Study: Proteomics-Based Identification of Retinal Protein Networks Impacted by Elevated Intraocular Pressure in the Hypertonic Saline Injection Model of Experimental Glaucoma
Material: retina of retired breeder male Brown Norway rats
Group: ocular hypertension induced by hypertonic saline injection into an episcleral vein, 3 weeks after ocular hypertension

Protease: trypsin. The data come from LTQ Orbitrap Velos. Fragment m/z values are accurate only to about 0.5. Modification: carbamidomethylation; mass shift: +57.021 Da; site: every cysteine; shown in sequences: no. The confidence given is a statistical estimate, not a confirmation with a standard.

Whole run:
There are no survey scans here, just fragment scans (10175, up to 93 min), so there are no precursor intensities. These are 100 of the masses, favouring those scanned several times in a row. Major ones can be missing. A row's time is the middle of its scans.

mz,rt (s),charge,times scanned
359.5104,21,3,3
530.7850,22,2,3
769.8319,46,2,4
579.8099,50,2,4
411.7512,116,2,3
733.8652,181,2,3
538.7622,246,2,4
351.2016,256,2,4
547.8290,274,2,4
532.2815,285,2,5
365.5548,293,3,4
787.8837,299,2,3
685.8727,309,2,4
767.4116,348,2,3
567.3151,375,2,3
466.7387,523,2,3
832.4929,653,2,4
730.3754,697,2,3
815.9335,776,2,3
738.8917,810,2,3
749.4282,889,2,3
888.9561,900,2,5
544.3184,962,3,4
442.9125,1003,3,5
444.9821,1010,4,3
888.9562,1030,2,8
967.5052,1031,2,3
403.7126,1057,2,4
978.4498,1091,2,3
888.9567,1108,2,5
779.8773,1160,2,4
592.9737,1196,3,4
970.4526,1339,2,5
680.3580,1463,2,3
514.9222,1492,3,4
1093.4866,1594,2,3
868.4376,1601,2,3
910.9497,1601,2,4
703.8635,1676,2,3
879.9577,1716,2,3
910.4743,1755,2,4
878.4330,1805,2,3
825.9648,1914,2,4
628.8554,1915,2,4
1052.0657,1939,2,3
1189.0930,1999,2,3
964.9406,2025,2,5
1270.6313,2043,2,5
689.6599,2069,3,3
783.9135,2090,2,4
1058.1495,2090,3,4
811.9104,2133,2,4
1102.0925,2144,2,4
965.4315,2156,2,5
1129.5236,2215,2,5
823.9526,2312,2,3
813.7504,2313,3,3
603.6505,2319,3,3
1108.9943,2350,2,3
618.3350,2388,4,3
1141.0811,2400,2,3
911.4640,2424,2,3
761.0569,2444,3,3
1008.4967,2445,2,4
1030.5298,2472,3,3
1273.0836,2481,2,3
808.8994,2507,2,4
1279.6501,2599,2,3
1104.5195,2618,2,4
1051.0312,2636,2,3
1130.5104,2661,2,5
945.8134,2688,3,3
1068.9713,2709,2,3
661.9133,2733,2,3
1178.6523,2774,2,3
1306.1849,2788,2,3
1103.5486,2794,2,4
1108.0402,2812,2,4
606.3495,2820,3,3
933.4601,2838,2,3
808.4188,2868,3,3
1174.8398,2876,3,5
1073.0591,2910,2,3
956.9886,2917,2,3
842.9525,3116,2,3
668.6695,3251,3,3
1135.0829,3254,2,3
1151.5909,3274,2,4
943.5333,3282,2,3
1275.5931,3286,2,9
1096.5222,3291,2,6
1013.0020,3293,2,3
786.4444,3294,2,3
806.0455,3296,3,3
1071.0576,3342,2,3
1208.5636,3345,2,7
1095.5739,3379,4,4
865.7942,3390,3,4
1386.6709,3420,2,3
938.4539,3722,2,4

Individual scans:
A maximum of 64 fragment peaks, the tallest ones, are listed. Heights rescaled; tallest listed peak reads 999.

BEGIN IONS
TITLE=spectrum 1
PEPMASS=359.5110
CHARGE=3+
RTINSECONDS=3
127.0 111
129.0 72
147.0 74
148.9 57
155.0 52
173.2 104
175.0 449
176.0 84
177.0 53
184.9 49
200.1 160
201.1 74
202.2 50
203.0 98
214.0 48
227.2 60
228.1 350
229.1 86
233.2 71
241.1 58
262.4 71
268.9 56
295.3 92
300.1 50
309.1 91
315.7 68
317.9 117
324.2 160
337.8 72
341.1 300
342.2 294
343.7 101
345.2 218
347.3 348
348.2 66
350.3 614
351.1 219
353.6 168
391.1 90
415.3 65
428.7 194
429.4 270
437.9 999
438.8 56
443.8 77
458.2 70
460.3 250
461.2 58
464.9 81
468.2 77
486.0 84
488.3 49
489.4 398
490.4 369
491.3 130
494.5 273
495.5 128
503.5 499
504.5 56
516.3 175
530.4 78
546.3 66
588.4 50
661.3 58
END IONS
Best match: MAAADSVQQR, 85%
Protein: Serine and arginine repetitive matrix 1 (Srrm1, F7FND9)
Peak annotations: 437.9 is y8++, 175.0 is y1 or a2, 460.3 is b5, 345.2 is b4, 353.6 is parent-H2O+++, 203.0 is b2, 309.1 is y5++, 530.4 is y4, 461.2 is b5 M+1

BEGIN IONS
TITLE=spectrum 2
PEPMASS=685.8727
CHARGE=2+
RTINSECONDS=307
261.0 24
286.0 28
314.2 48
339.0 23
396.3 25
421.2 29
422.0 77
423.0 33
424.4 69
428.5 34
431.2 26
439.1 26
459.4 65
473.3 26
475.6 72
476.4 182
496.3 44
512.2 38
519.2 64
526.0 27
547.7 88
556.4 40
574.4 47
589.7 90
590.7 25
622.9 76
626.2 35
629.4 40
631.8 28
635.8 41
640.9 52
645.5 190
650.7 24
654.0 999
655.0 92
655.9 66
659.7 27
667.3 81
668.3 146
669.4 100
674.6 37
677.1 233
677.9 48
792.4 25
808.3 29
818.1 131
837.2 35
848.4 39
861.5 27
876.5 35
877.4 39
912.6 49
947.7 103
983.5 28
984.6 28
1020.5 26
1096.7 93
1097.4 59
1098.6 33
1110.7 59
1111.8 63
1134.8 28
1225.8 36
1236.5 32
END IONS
Best match: M[Oxidation]IYASSKDAIKK, 99%
Protein: Cofilin-1 (Cfl1, P45592) (or a close relative)
Peak annotations: 677.1 is parent-H2O++, 947.7 is y9, 669.4 is b6, 1096.7 is b10, 424.4 is b3, 459.4 is y4, 1110.7 is y10, 912.6 is b8, 574.4 is y5, 983.5 is b9, 396.3 is a3

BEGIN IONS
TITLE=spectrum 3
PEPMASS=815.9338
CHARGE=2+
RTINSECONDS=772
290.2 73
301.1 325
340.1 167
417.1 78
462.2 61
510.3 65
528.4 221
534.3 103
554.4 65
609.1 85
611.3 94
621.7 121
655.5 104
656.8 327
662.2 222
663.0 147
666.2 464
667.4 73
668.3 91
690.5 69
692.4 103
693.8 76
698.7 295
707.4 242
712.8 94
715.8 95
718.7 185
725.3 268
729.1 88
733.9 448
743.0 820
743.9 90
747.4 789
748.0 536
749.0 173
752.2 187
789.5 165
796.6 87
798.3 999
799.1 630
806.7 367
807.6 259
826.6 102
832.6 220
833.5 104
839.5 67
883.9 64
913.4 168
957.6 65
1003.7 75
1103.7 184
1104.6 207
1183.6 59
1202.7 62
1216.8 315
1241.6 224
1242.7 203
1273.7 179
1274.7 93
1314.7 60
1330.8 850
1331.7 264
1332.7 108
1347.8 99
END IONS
Best match: HYGGLTGLNKAETAAK, 99%
Protein: Phosphoglycerate mutase 1 (Pgam1, P25113) (or a close relative)
Peak annotations: 1330.8 is y14, 743.0 is b15++, 747.4 is y15++, 666.2 is y14++, 806.7 is parent-H2O++, 301.1 is b2, 1216.8 is y12, 1331.7 is y14 M+1, 707.4 is b14++, 1241.6 is b12, 528.4 is b5, 832.6 is y8, 1242.7 is b12 M+1, 718.7 is y7, 1103.7 is y11, 1273.7 is y13, 913.4 is b9, 340.1 is b3-H2O, 833.5 is y8 M+1, 611.3 is b6-H2O, 1274.7 is y13 M+1, 668.3 is b7-H2O, 609.1 is y12++, 417.1 is y8++, 510.3 is b5-H2O, 1314.7 is a13

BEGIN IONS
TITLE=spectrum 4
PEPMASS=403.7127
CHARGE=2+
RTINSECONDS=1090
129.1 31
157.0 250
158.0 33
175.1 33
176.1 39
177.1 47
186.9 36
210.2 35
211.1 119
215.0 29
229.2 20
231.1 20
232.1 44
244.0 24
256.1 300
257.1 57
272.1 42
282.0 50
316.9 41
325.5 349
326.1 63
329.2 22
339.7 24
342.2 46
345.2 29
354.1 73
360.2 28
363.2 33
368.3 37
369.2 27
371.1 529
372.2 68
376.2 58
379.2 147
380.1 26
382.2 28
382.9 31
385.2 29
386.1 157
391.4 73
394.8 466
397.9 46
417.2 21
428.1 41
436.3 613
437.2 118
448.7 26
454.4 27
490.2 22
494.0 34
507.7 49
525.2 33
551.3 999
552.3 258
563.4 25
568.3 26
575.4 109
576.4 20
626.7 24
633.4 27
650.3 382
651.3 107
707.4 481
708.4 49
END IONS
Best match: VGVN[Deamidated]GFGR, 99%
Protein: Glyceraldehyde-3-phosphate dehydrogenase (Gapdh, P04797)
Peak annotations: 551.3 is y5, 436.3 is y4, 371.1 is b4, 707.4 is y7, 394.8 is parent-H2O++, 650.3 is y6, 325.5 is y6++, 256.1 is b3, 552.3 is y5 M+1, 157.0 is b2, 379.2 is y3, 437.2 is y4 M+1, 575.4 is b6, 651.3 is y6 M+1, 372.2 is b4 M+1, 708.4 is y7 M+1, 232.1 is y2, 428.1 is b5, 175.1 is y1, 129.1 is a2, 380.1 is y3 M+1, 576.4 is b6 M+1

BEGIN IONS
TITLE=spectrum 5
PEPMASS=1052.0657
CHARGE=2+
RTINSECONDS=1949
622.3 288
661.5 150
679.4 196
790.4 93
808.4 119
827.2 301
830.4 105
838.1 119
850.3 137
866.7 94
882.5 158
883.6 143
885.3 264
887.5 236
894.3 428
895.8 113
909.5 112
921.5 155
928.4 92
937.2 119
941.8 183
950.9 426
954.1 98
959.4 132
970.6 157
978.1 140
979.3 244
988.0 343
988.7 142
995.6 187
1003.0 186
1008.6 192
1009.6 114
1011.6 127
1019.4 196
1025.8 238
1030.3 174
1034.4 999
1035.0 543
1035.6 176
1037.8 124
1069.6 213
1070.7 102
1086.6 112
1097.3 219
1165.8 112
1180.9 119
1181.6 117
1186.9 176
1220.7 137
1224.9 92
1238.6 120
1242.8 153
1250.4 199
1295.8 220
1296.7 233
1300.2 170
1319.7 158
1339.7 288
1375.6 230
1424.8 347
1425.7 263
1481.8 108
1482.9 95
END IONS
Best match: NSDRTPLVSVLLEGPPHSGK, 99%
Protein: Vesicle-fusing ATPase (Nsf, Q9QUL6)
Peak annotations: 1034.4 is y10, 894.3 is y17++, 950.9 is b18++, 1424.8 is b13, 622.3 is y6, 1425.7 is b13 M+1, 1295.8 is b12, 1069.6 is b10, 679.4 is y7, 1319.7 is y13, 970.6 is b9, 921.5 is y9, 1220.7 is y12, 808.4 is y8, 1165.8 is b11-NH3, 1481.8 is b14, 1070.7 is b10 M+1, 1482.9 is b14 M+1

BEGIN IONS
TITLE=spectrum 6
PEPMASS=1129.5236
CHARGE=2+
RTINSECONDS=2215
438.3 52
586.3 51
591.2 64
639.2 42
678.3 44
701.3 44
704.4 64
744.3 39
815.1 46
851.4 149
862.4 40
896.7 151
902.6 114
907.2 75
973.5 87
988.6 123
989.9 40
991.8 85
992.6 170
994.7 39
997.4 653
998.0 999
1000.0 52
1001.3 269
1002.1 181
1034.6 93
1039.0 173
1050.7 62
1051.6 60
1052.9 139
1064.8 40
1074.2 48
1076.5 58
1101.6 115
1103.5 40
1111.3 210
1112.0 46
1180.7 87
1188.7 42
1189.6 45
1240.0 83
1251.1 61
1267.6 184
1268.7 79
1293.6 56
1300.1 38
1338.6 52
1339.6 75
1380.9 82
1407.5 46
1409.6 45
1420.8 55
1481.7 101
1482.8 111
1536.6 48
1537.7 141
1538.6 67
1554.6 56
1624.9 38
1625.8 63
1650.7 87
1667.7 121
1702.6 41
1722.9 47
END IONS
Best match: YTPSGQSGAAASESLFISNHAY, 99%
Protein: Fructose-bisphosphate aldolase A (Aldoa, P05065)
Peak annotations: 997.4 is y20++, 1267.6 is y11, 1039.0 is b21++ or y21-H2O++, 851.4 is y7, 1537.7 is y15 or b16-NH3, 988.6 is y20-H2O++, 1667.7 is b17, 902.6 is b10-H2O, 1034.6 is y9-NH3, 1650.7 is b17-NH3, 973.5 is b11-H2O, 1180.7 is y10, 1268.7 is y11 M+1, 591.2 is y5, 1554.6 is b16, 1338.6 is y12, 1536.6 is b16-H2O, 1409.6 is y13, 1189.6 is b13-H2O, 1624.9 is y16

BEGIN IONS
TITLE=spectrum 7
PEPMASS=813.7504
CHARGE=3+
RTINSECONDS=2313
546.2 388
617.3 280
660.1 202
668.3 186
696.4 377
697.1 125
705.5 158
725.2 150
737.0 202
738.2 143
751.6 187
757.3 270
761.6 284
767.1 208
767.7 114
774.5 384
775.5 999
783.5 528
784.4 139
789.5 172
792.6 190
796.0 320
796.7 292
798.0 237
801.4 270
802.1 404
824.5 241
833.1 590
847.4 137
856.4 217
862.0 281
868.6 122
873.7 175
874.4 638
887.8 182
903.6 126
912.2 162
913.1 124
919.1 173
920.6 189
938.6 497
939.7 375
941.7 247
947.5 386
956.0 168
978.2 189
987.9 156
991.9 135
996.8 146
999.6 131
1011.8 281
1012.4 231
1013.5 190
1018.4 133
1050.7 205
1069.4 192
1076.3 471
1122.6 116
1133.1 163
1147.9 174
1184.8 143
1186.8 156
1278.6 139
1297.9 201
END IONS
Best match: STEPCAHLLISSIGVVGTAEQNR, 99%
Protein: D-dopachrome decarboxylase (Ddt, P80254)
Peak annotations: 775.5 is y7, 874.4 is y8, 833.1 is b16++, 783.5 is b15++, 938.6 is b19-H2O++, 1076.3 is b21++, 546.2 is y4, 947.5 is b19++, 774.5 is b15-H2O++, 696.4 is b13-H2O++, 617.3 is y5, 757.3 is y7-H2O, 856.4 is y8-H2O, 1133.1 is b22++, 912.2 is b18++, 705.5 is b13++, 1278.6 is b12-H2O, 1122.6 is b10

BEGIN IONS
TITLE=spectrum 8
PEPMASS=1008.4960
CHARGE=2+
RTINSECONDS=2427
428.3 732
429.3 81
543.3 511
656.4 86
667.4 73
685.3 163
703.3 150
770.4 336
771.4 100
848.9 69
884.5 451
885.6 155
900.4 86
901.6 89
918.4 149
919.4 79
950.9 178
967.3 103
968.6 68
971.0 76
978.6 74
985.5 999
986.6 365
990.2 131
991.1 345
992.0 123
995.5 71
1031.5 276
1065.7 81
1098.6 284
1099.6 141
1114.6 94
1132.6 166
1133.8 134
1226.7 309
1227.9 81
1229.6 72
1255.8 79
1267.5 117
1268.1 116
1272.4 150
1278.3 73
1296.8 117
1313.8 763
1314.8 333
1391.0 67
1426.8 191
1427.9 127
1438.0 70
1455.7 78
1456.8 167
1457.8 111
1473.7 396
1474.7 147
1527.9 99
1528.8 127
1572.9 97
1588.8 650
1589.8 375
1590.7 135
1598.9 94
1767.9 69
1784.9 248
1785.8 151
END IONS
Best match: ACADATLSQITNNIDPVGR, 99%
Protein: Guanine nucleotide-binding protein G(I)/G(S)/G(T) subunit beta-1 (Gnb1, P54311)
Peak annotations: 985.5 is y9, 1313.8 is y12, 428.3 is y4, 1588.8 is b15, 543.3 is y5, 884.5 is y8, 1473.7 is b14, 1589.8 is b15 M+1, 986.6 is y9 M+1, 770.4 is y7, 1314.8 is y12 M+1, 1226.7 is y11, 1098.6 is y10, 1031.5 is b10, 1784.9 is y17 or b17, 1426.8 is y13, 1456.8 is b14-NH3, 1132.6 is b11, 685.3 is b7-H2O, 885.6 is y8 M+1, 703.3 is b7, 918.4 is b9, 1474.7 is b14 M+1, 1099.6 is y10 M+1, 1133.8 is b11 M+1, 1427.9 is y13 M+1, 1457.8 is b14-NH3 M+1, 771.4 is y7 M+1, 1527.9 is y14, 1114.6 is b11-H2O, 1598.9 is y15, 656.4 is y6, 900.4 is b9-H2O, 1227.9 is y11 M+1, 429.3 is y4 M+1, 919.4 is b9 M+1, 1455.7 is b14-H2O, 1229.6 is b12-NH3, 968.6 is y9-NH3

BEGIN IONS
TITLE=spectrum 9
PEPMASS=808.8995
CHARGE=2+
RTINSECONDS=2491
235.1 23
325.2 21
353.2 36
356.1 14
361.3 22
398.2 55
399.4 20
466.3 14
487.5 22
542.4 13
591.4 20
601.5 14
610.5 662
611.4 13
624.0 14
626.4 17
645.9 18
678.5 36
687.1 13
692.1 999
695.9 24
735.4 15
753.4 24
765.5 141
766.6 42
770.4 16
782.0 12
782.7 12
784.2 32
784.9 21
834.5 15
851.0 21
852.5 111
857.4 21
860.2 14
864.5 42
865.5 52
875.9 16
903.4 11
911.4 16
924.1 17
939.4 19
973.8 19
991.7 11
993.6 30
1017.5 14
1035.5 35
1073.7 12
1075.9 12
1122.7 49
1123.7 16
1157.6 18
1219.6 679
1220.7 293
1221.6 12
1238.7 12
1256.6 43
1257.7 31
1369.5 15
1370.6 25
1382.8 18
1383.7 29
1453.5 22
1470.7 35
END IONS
Best match: SFYPEEVSSMVLTK, 99%
Protein: Heat shock cognate 71 kDa protein (Hspa8, P63018)
Peak annotations: 692.1 is y12++, 1219.6 is y11, 610.5 is y11++, 1220.7 is y11 M+1, 765.5 is y7, 852.5 is b7, 398.2 is b3, 1122.7 is y10, 1256.6 is b11, 864.5 is y8, 766.6 is y7 M+1, 678.5 is y6, 1470.7 is b13, 1257.7 is b11 M+1, 993.6 is y9, 753.4 is b6, 235.1 is b2, 361.3 is y3, 399.4 is b3 M+1, 591.4 is y5, 939.4 is b8, 1123.7 is y10 M+1

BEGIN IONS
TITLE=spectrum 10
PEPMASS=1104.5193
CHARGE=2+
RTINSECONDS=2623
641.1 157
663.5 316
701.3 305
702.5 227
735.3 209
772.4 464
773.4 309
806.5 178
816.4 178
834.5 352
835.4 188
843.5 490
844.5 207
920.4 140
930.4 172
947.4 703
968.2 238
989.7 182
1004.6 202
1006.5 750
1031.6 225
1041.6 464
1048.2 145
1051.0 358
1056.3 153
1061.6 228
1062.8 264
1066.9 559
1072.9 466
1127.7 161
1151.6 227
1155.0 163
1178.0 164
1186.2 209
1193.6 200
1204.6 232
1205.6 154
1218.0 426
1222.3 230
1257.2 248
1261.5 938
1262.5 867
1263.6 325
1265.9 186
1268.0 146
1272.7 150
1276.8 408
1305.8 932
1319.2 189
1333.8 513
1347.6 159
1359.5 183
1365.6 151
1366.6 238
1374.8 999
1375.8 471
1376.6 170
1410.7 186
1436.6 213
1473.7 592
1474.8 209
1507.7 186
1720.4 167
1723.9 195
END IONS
Best match: AGYTDQVVIGM[Oxidation]DVAASEFYR, 90%
Protein: Alpha-enolase (Eno1, P04764)
Peak annotations: 1374.8 is y12, 1261.5 is y11, 1262.5 is y11 M+1, 947.4 is b9, 1473.7 is y13, 843.5 is y7, 1375.8 is y12 M+1, 772.4 is y6, 834.5 is b8, 701.3 is y5, 1204.6 is y10, 1151.6 is b11, 1436.6 is b14, 735.3 is b7, 1474.8 is y13 M+1, 844.5 is y7 M+1, 1004.6 is b10, 1723.9 is b17, 835.4 is b8 M+1, 1507.7 is b15, 806.5 is a8, 816.4 is b8-H2O, 930.4 is b9-NH3, 1347.6 is b13-H2O, 1205.6 is y10 M+1, 1365.6 is b13

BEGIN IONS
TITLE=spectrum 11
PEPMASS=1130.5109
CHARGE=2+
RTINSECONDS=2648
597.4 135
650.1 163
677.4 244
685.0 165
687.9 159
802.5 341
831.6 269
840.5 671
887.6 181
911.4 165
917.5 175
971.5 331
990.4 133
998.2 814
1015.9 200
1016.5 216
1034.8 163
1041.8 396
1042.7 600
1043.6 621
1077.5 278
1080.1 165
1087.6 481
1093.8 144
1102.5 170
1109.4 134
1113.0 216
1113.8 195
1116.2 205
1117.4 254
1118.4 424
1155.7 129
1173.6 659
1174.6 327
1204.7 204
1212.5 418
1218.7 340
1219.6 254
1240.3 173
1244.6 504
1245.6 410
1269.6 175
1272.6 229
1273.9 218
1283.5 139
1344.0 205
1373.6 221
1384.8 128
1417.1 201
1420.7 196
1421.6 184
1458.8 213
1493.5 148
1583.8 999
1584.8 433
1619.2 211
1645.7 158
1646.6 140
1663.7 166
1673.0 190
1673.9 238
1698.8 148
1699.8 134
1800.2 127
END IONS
Best match: ASSQSTDPLEAMAMGSVEASYK, 90%
Protein: Pyruvate kinase PKM (Pkm, P11980)
Peak annotations: 1583.8 is y15, 840.5 is y8, 1173.6 is y11, 1042.7 is y10, 1244.6 is y12, 1087.6 is b11, 1584.8 is y15 M+1, 1245.6 is y12 M+1, 1218.7 is b12, 971.5 is y9, 1174.6 is y11 M+1, 1219.6 is b12 M+1, 677.4 is b7, 1272.6 is b13-NH3, 1373.6 is y13, 1016.5 is b10, 1420.7 is b14, 1421.6 is b14 M+1, 1663.7 is b17, 1645.7 is b17-H2O, 1698.8 is y16, 1646.6 is b17-H2O M+1, 597.4 is y5, 1699.8 is y16 M+1

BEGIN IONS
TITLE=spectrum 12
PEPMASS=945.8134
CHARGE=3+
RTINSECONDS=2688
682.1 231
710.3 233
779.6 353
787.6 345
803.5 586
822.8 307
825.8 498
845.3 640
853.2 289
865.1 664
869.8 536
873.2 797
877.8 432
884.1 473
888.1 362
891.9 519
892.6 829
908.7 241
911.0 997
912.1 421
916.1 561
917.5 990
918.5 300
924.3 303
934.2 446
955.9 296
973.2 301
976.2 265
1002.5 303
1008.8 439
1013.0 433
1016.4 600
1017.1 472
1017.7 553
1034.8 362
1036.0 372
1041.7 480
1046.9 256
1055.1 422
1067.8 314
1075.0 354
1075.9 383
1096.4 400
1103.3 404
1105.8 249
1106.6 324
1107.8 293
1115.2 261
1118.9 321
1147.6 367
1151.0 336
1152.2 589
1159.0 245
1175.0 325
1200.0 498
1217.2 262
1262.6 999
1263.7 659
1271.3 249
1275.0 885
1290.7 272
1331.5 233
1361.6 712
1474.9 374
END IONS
Best match: SLGLYGKDQKEAALVDMVNDGVEDLR, 99%
Protein: Glutathione S-transferase P (Gstp1, P04906)
Peak annotations: 1262.6 is y11, 917.5 is y8, 1275.0 is b24++, 1361.6 is y12, 1263.7 is y11 M+1, 845.3 is b16++, 1016.4 is y9, 803.5 is y7, 1017.1 is b19++, 1103.3 is b21++, 1474.9 is b14 or y13, 1147.6 is y10, 1075.0 is b20++, 787.6 is b15++, 918.5 is y8 M+1, 1290.7 is b12, 1217.2 is b23++, 1331.5 is b25++

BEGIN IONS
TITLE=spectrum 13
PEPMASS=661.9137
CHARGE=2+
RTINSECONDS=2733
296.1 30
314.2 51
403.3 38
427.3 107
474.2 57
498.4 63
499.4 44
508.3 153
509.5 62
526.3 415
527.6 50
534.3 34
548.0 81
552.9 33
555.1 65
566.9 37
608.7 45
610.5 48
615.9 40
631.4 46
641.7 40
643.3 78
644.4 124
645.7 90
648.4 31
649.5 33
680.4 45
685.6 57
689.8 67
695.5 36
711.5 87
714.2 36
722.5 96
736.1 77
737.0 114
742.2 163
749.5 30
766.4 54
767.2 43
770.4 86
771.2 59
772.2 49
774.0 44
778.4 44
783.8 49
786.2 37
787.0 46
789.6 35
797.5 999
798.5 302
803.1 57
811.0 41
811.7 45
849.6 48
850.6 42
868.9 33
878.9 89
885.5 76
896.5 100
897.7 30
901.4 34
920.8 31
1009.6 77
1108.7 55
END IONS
Best match: TLVLVPLLANNR, 99%
Protein: S-arrestin (Sag, P15887)
Peak annotations: 797.5 is y7, 526.3 is b5, 798.5 is y7 M+1, 508.3 is b5-H2O, 427.3 is b4, 896.5 is y8, 1009.6 is y9, 498.4 is a5, 509.5 is b5-H2O M+1, 474.2 is y4, 1108.7 is y10, 314.2 is b3, 849.6 is b8, 403.3 is y3, 897.7 is y8 M+1, 296.1 is b3-H2O

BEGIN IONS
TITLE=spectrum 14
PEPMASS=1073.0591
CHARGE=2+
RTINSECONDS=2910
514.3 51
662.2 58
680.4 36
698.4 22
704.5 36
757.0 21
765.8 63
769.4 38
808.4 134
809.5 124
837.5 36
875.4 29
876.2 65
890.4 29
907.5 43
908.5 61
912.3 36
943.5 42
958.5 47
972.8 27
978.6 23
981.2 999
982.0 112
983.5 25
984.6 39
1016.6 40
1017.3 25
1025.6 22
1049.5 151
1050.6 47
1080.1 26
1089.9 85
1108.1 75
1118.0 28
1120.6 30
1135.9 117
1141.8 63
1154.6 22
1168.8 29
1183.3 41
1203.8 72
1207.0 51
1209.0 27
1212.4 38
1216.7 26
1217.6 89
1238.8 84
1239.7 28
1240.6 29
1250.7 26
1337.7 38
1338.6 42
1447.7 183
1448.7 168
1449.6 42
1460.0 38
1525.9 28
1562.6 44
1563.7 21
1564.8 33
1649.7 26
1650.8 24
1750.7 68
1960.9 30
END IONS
Best match: LAPITSDPTEAAAVGAVEASFK, 99%
Protein: Pyruvate kinase (Pkm, A0A8I6G5T6)
Peak annotations: 981.2 is y20++, 1447.7 is y15, 1448.7 is y15 M+1, 1049.5 is y11, 808.4 is y8, 1050.6 is y11 M+1, 907.5 is y9, 1016.6 is y21++, 1337.7 is b14, 1564.8 is b17, 1120.6 is y12, 1960.9 is y20, 890.4 is y9-NH3, 1649.7 is y17, 1650.8 is y17 M+1, 978.6 is y10, 698.4 is b7

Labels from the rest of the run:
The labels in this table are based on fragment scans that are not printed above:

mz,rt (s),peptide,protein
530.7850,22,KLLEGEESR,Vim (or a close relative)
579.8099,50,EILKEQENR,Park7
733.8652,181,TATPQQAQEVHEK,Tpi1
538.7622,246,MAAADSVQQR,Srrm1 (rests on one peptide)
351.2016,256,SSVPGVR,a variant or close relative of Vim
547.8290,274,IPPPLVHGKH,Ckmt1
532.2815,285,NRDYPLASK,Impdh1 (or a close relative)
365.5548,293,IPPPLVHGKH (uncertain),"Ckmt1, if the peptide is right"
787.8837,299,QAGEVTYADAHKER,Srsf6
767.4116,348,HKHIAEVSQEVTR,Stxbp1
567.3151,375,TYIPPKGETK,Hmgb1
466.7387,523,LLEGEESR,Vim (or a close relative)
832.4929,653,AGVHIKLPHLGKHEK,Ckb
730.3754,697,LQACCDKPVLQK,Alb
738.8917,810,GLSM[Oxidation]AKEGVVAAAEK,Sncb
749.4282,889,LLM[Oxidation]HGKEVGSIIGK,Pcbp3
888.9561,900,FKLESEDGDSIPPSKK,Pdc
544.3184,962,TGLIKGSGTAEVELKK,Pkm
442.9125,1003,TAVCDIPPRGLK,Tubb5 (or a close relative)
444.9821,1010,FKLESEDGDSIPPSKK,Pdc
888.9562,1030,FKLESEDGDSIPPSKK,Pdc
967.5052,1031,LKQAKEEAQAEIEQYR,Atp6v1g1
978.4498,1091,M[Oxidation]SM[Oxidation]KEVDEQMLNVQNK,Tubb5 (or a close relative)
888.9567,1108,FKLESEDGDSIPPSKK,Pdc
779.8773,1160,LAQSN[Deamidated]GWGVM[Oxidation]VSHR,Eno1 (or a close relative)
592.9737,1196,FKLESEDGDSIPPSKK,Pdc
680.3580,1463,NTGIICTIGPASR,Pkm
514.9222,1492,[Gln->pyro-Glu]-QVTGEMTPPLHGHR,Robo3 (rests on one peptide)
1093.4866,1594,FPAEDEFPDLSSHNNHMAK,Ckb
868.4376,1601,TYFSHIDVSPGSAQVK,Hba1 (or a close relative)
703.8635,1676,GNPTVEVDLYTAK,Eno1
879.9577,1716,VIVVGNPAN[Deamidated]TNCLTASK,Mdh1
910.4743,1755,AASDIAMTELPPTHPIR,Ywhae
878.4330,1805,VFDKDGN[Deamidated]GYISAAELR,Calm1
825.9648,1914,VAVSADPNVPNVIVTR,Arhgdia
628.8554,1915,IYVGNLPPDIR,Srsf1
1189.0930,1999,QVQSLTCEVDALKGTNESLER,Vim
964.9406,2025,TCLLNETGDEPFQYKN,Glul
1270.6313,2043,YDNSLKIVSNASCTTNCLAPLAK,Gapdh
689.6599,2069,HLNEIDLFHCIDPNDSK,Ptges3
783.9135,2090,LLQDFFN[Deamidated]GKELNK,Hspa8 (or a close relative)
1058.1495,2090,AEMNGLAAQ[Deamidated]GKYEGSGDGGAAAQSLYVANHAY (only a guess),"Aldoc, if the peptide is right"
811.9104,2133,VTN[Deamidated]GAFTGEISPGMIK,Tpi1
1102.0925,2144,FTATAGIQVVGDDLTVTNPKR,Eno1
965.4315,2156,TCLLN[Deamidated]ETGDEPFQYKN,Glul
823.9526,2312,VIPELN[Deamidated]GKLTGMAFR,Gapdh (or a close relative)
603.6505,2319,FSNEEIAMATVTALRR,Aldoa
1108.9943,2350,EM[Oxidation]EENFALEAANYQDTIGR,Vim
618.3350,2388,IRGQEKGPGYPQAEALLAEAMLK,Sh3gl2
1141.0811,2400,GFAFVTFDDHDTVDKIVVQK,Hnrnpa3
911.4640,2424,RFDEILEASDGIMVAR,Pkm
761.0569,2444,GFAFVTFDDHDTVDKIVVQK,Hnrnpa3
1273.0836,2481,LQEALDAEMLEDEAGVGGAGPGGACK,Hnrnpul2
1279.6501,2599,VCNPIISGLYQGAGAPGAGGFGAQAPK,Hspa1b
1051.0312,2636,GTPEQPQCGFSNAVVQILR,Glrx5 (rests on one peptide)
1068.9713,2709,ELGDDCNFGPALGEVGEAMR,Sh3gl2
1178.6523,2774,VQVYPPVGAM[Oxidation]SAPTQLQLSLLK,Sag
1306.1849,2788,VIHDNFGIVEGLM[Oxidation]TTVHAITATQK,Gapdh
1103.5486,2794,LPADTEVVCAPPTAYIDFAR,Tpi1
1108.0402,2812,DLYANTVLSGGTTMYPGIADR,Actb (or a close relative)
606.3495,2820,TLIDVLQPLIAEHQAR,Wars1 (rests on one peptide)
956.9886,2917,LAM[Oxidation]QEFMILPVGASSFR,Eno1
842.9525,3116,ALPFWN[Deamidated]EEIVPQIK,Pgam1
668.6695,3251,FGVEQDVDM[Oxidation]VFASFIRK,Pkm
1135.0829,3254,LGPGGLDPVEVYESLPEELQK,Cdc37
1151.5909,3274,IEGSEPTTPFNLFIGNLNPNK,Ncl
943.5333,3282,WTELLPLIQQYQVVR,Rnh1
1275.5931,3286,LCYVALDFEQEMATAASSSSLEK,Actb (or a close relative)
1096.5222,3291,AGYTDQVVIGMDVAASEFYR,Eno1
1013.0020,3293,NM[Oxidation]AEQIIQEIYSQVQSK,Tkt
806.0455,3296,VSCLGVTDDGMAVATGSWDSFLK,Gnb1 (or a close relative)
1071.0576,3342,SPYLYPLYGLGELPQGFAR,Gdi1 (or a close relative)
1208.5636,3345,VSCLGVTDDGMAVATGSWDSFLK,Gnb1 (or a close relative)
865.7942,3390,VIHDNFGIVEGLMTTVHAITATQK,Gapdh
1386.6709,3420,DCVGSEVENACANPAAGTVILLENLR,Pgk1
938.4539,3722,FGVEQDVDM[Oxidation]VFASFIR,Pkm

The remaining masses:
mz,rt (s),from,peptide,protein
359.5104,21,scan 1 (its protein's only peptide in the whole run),MAAADSVQQR,Srrm1 (rests on one peptide)
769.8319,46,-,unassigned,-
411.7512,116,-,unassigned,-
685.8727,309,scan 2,M[Oxidation]IYASSKDAIKK,Cfl1 (or a close relative)
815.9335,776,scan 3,HYGGLTGLNKAETAAK,Pgam1 (or a close relative)
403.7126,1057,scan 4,VGVN[Deamidated]GFGR,Gapdh
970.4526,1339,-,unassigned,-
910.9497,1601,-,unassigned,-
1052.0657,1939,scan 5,NSDRTPLVSVLLEGPPHSGK,Nsf
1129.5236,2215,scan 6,YTPSGQSGAAASESLFISNHAY,Aldoa
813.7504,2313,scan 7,STEPCAHLLISSIGVVGTAEQNR,Ddt
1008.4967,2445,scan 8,ACADATLSQITNNIDPVGR,Gnb1
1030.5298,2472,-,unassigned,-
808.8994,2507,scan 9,SFYPEEVSSMVLTK,Hspa8
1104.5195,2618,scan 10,AGYTDQVVIGM[Oxidation]DVAASEFYR,Eno1
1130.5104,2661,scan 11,ASSQSTDPLEAMAMGSVEASYK,Pkm
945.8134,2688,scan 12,SLGLYGKDQKEAALVDMVNDGVEDLR,Gstp1
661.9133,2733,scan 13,TLVLVPLLANNR,Sag
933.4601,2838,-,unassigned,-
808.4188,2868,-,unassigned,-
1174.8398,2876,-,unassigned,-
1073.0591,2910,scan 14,LAPITSDPTEAAAVGAVEASFK,Pkm
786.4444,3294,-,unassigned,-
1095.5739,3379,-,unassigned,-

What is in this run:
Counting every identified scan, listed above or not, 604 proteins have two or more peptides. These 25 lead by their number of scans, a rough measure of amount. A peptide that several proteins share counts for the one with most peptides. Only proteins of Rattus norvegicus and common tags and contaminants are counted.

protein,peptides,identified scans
"Glyceraldehyde-3-phosphate dehydrogenase (Gapdh, P04797)",30,201
"Alpha-enolase (Eno1, P04764)",47,172
"Pyruvate kinase PKM (Pkm, P11980)",48,134
"Tubulin beta-5 chain (Tubb5, P69897)",38,100
"Creatine kinase B-type (Ckb, P07335)",26,99
"Phosphoglycerate kinase 1 (Pgk1, P16617)",37,95
"Guanine nucleotide-binding protein G(I)/G(S)/G(T) subunit beta-1 (Gnb1, P54311)",21,88
"Vimentin (Vim, P31000)",43,87
"Actin, cytoplasmic 1 (Actb, P60711)",29,82
"Albumin (Alb, P02770)",44,80
"Heat shock cognate 71 kDa protein (Hspa8, P63018)",32,75
"S-arrestin (Sag, P15887)",28,72
"Tubulin alpha-1A chain (Tuba1a, P68370) (or a close relative)",29,71
"Ciliary rootlet coiled-coil, rootletin (Crocc, A0A8I5ZM97)",53,69
"ATP synthase F(1) complex catalytic subunit beta, mitochondrial (Atp5f1b, P10719)",24,66
"Triosephosphate isomerase (Tpi1, P48500)",26,64
"Glutamine synthetase (Glul, P09606)",24,64
"Heat shock protein HSP 90-alpha (Hsp90aa1, P82995)",29,62
"Phosducin (Pdc, P20942)",11,61
"Fructose-bisphosphate aldolase A (Aldoa, P05065)",29,59
"Aspartate aminotransferase, cytoplasmic (Got1, P13221)",29,55
"G protein subunit alpha transducin 1 (Gnat1, D3ZSS5)",23,55
"Transketolase (Tkt, P50137)",31,52
"Dihydropyrimidinase-related protein 2 (Dpysl2, P47942)",26,52
"Fructose-bisphosphate aldolase C (Aldoc, P09117)",27,51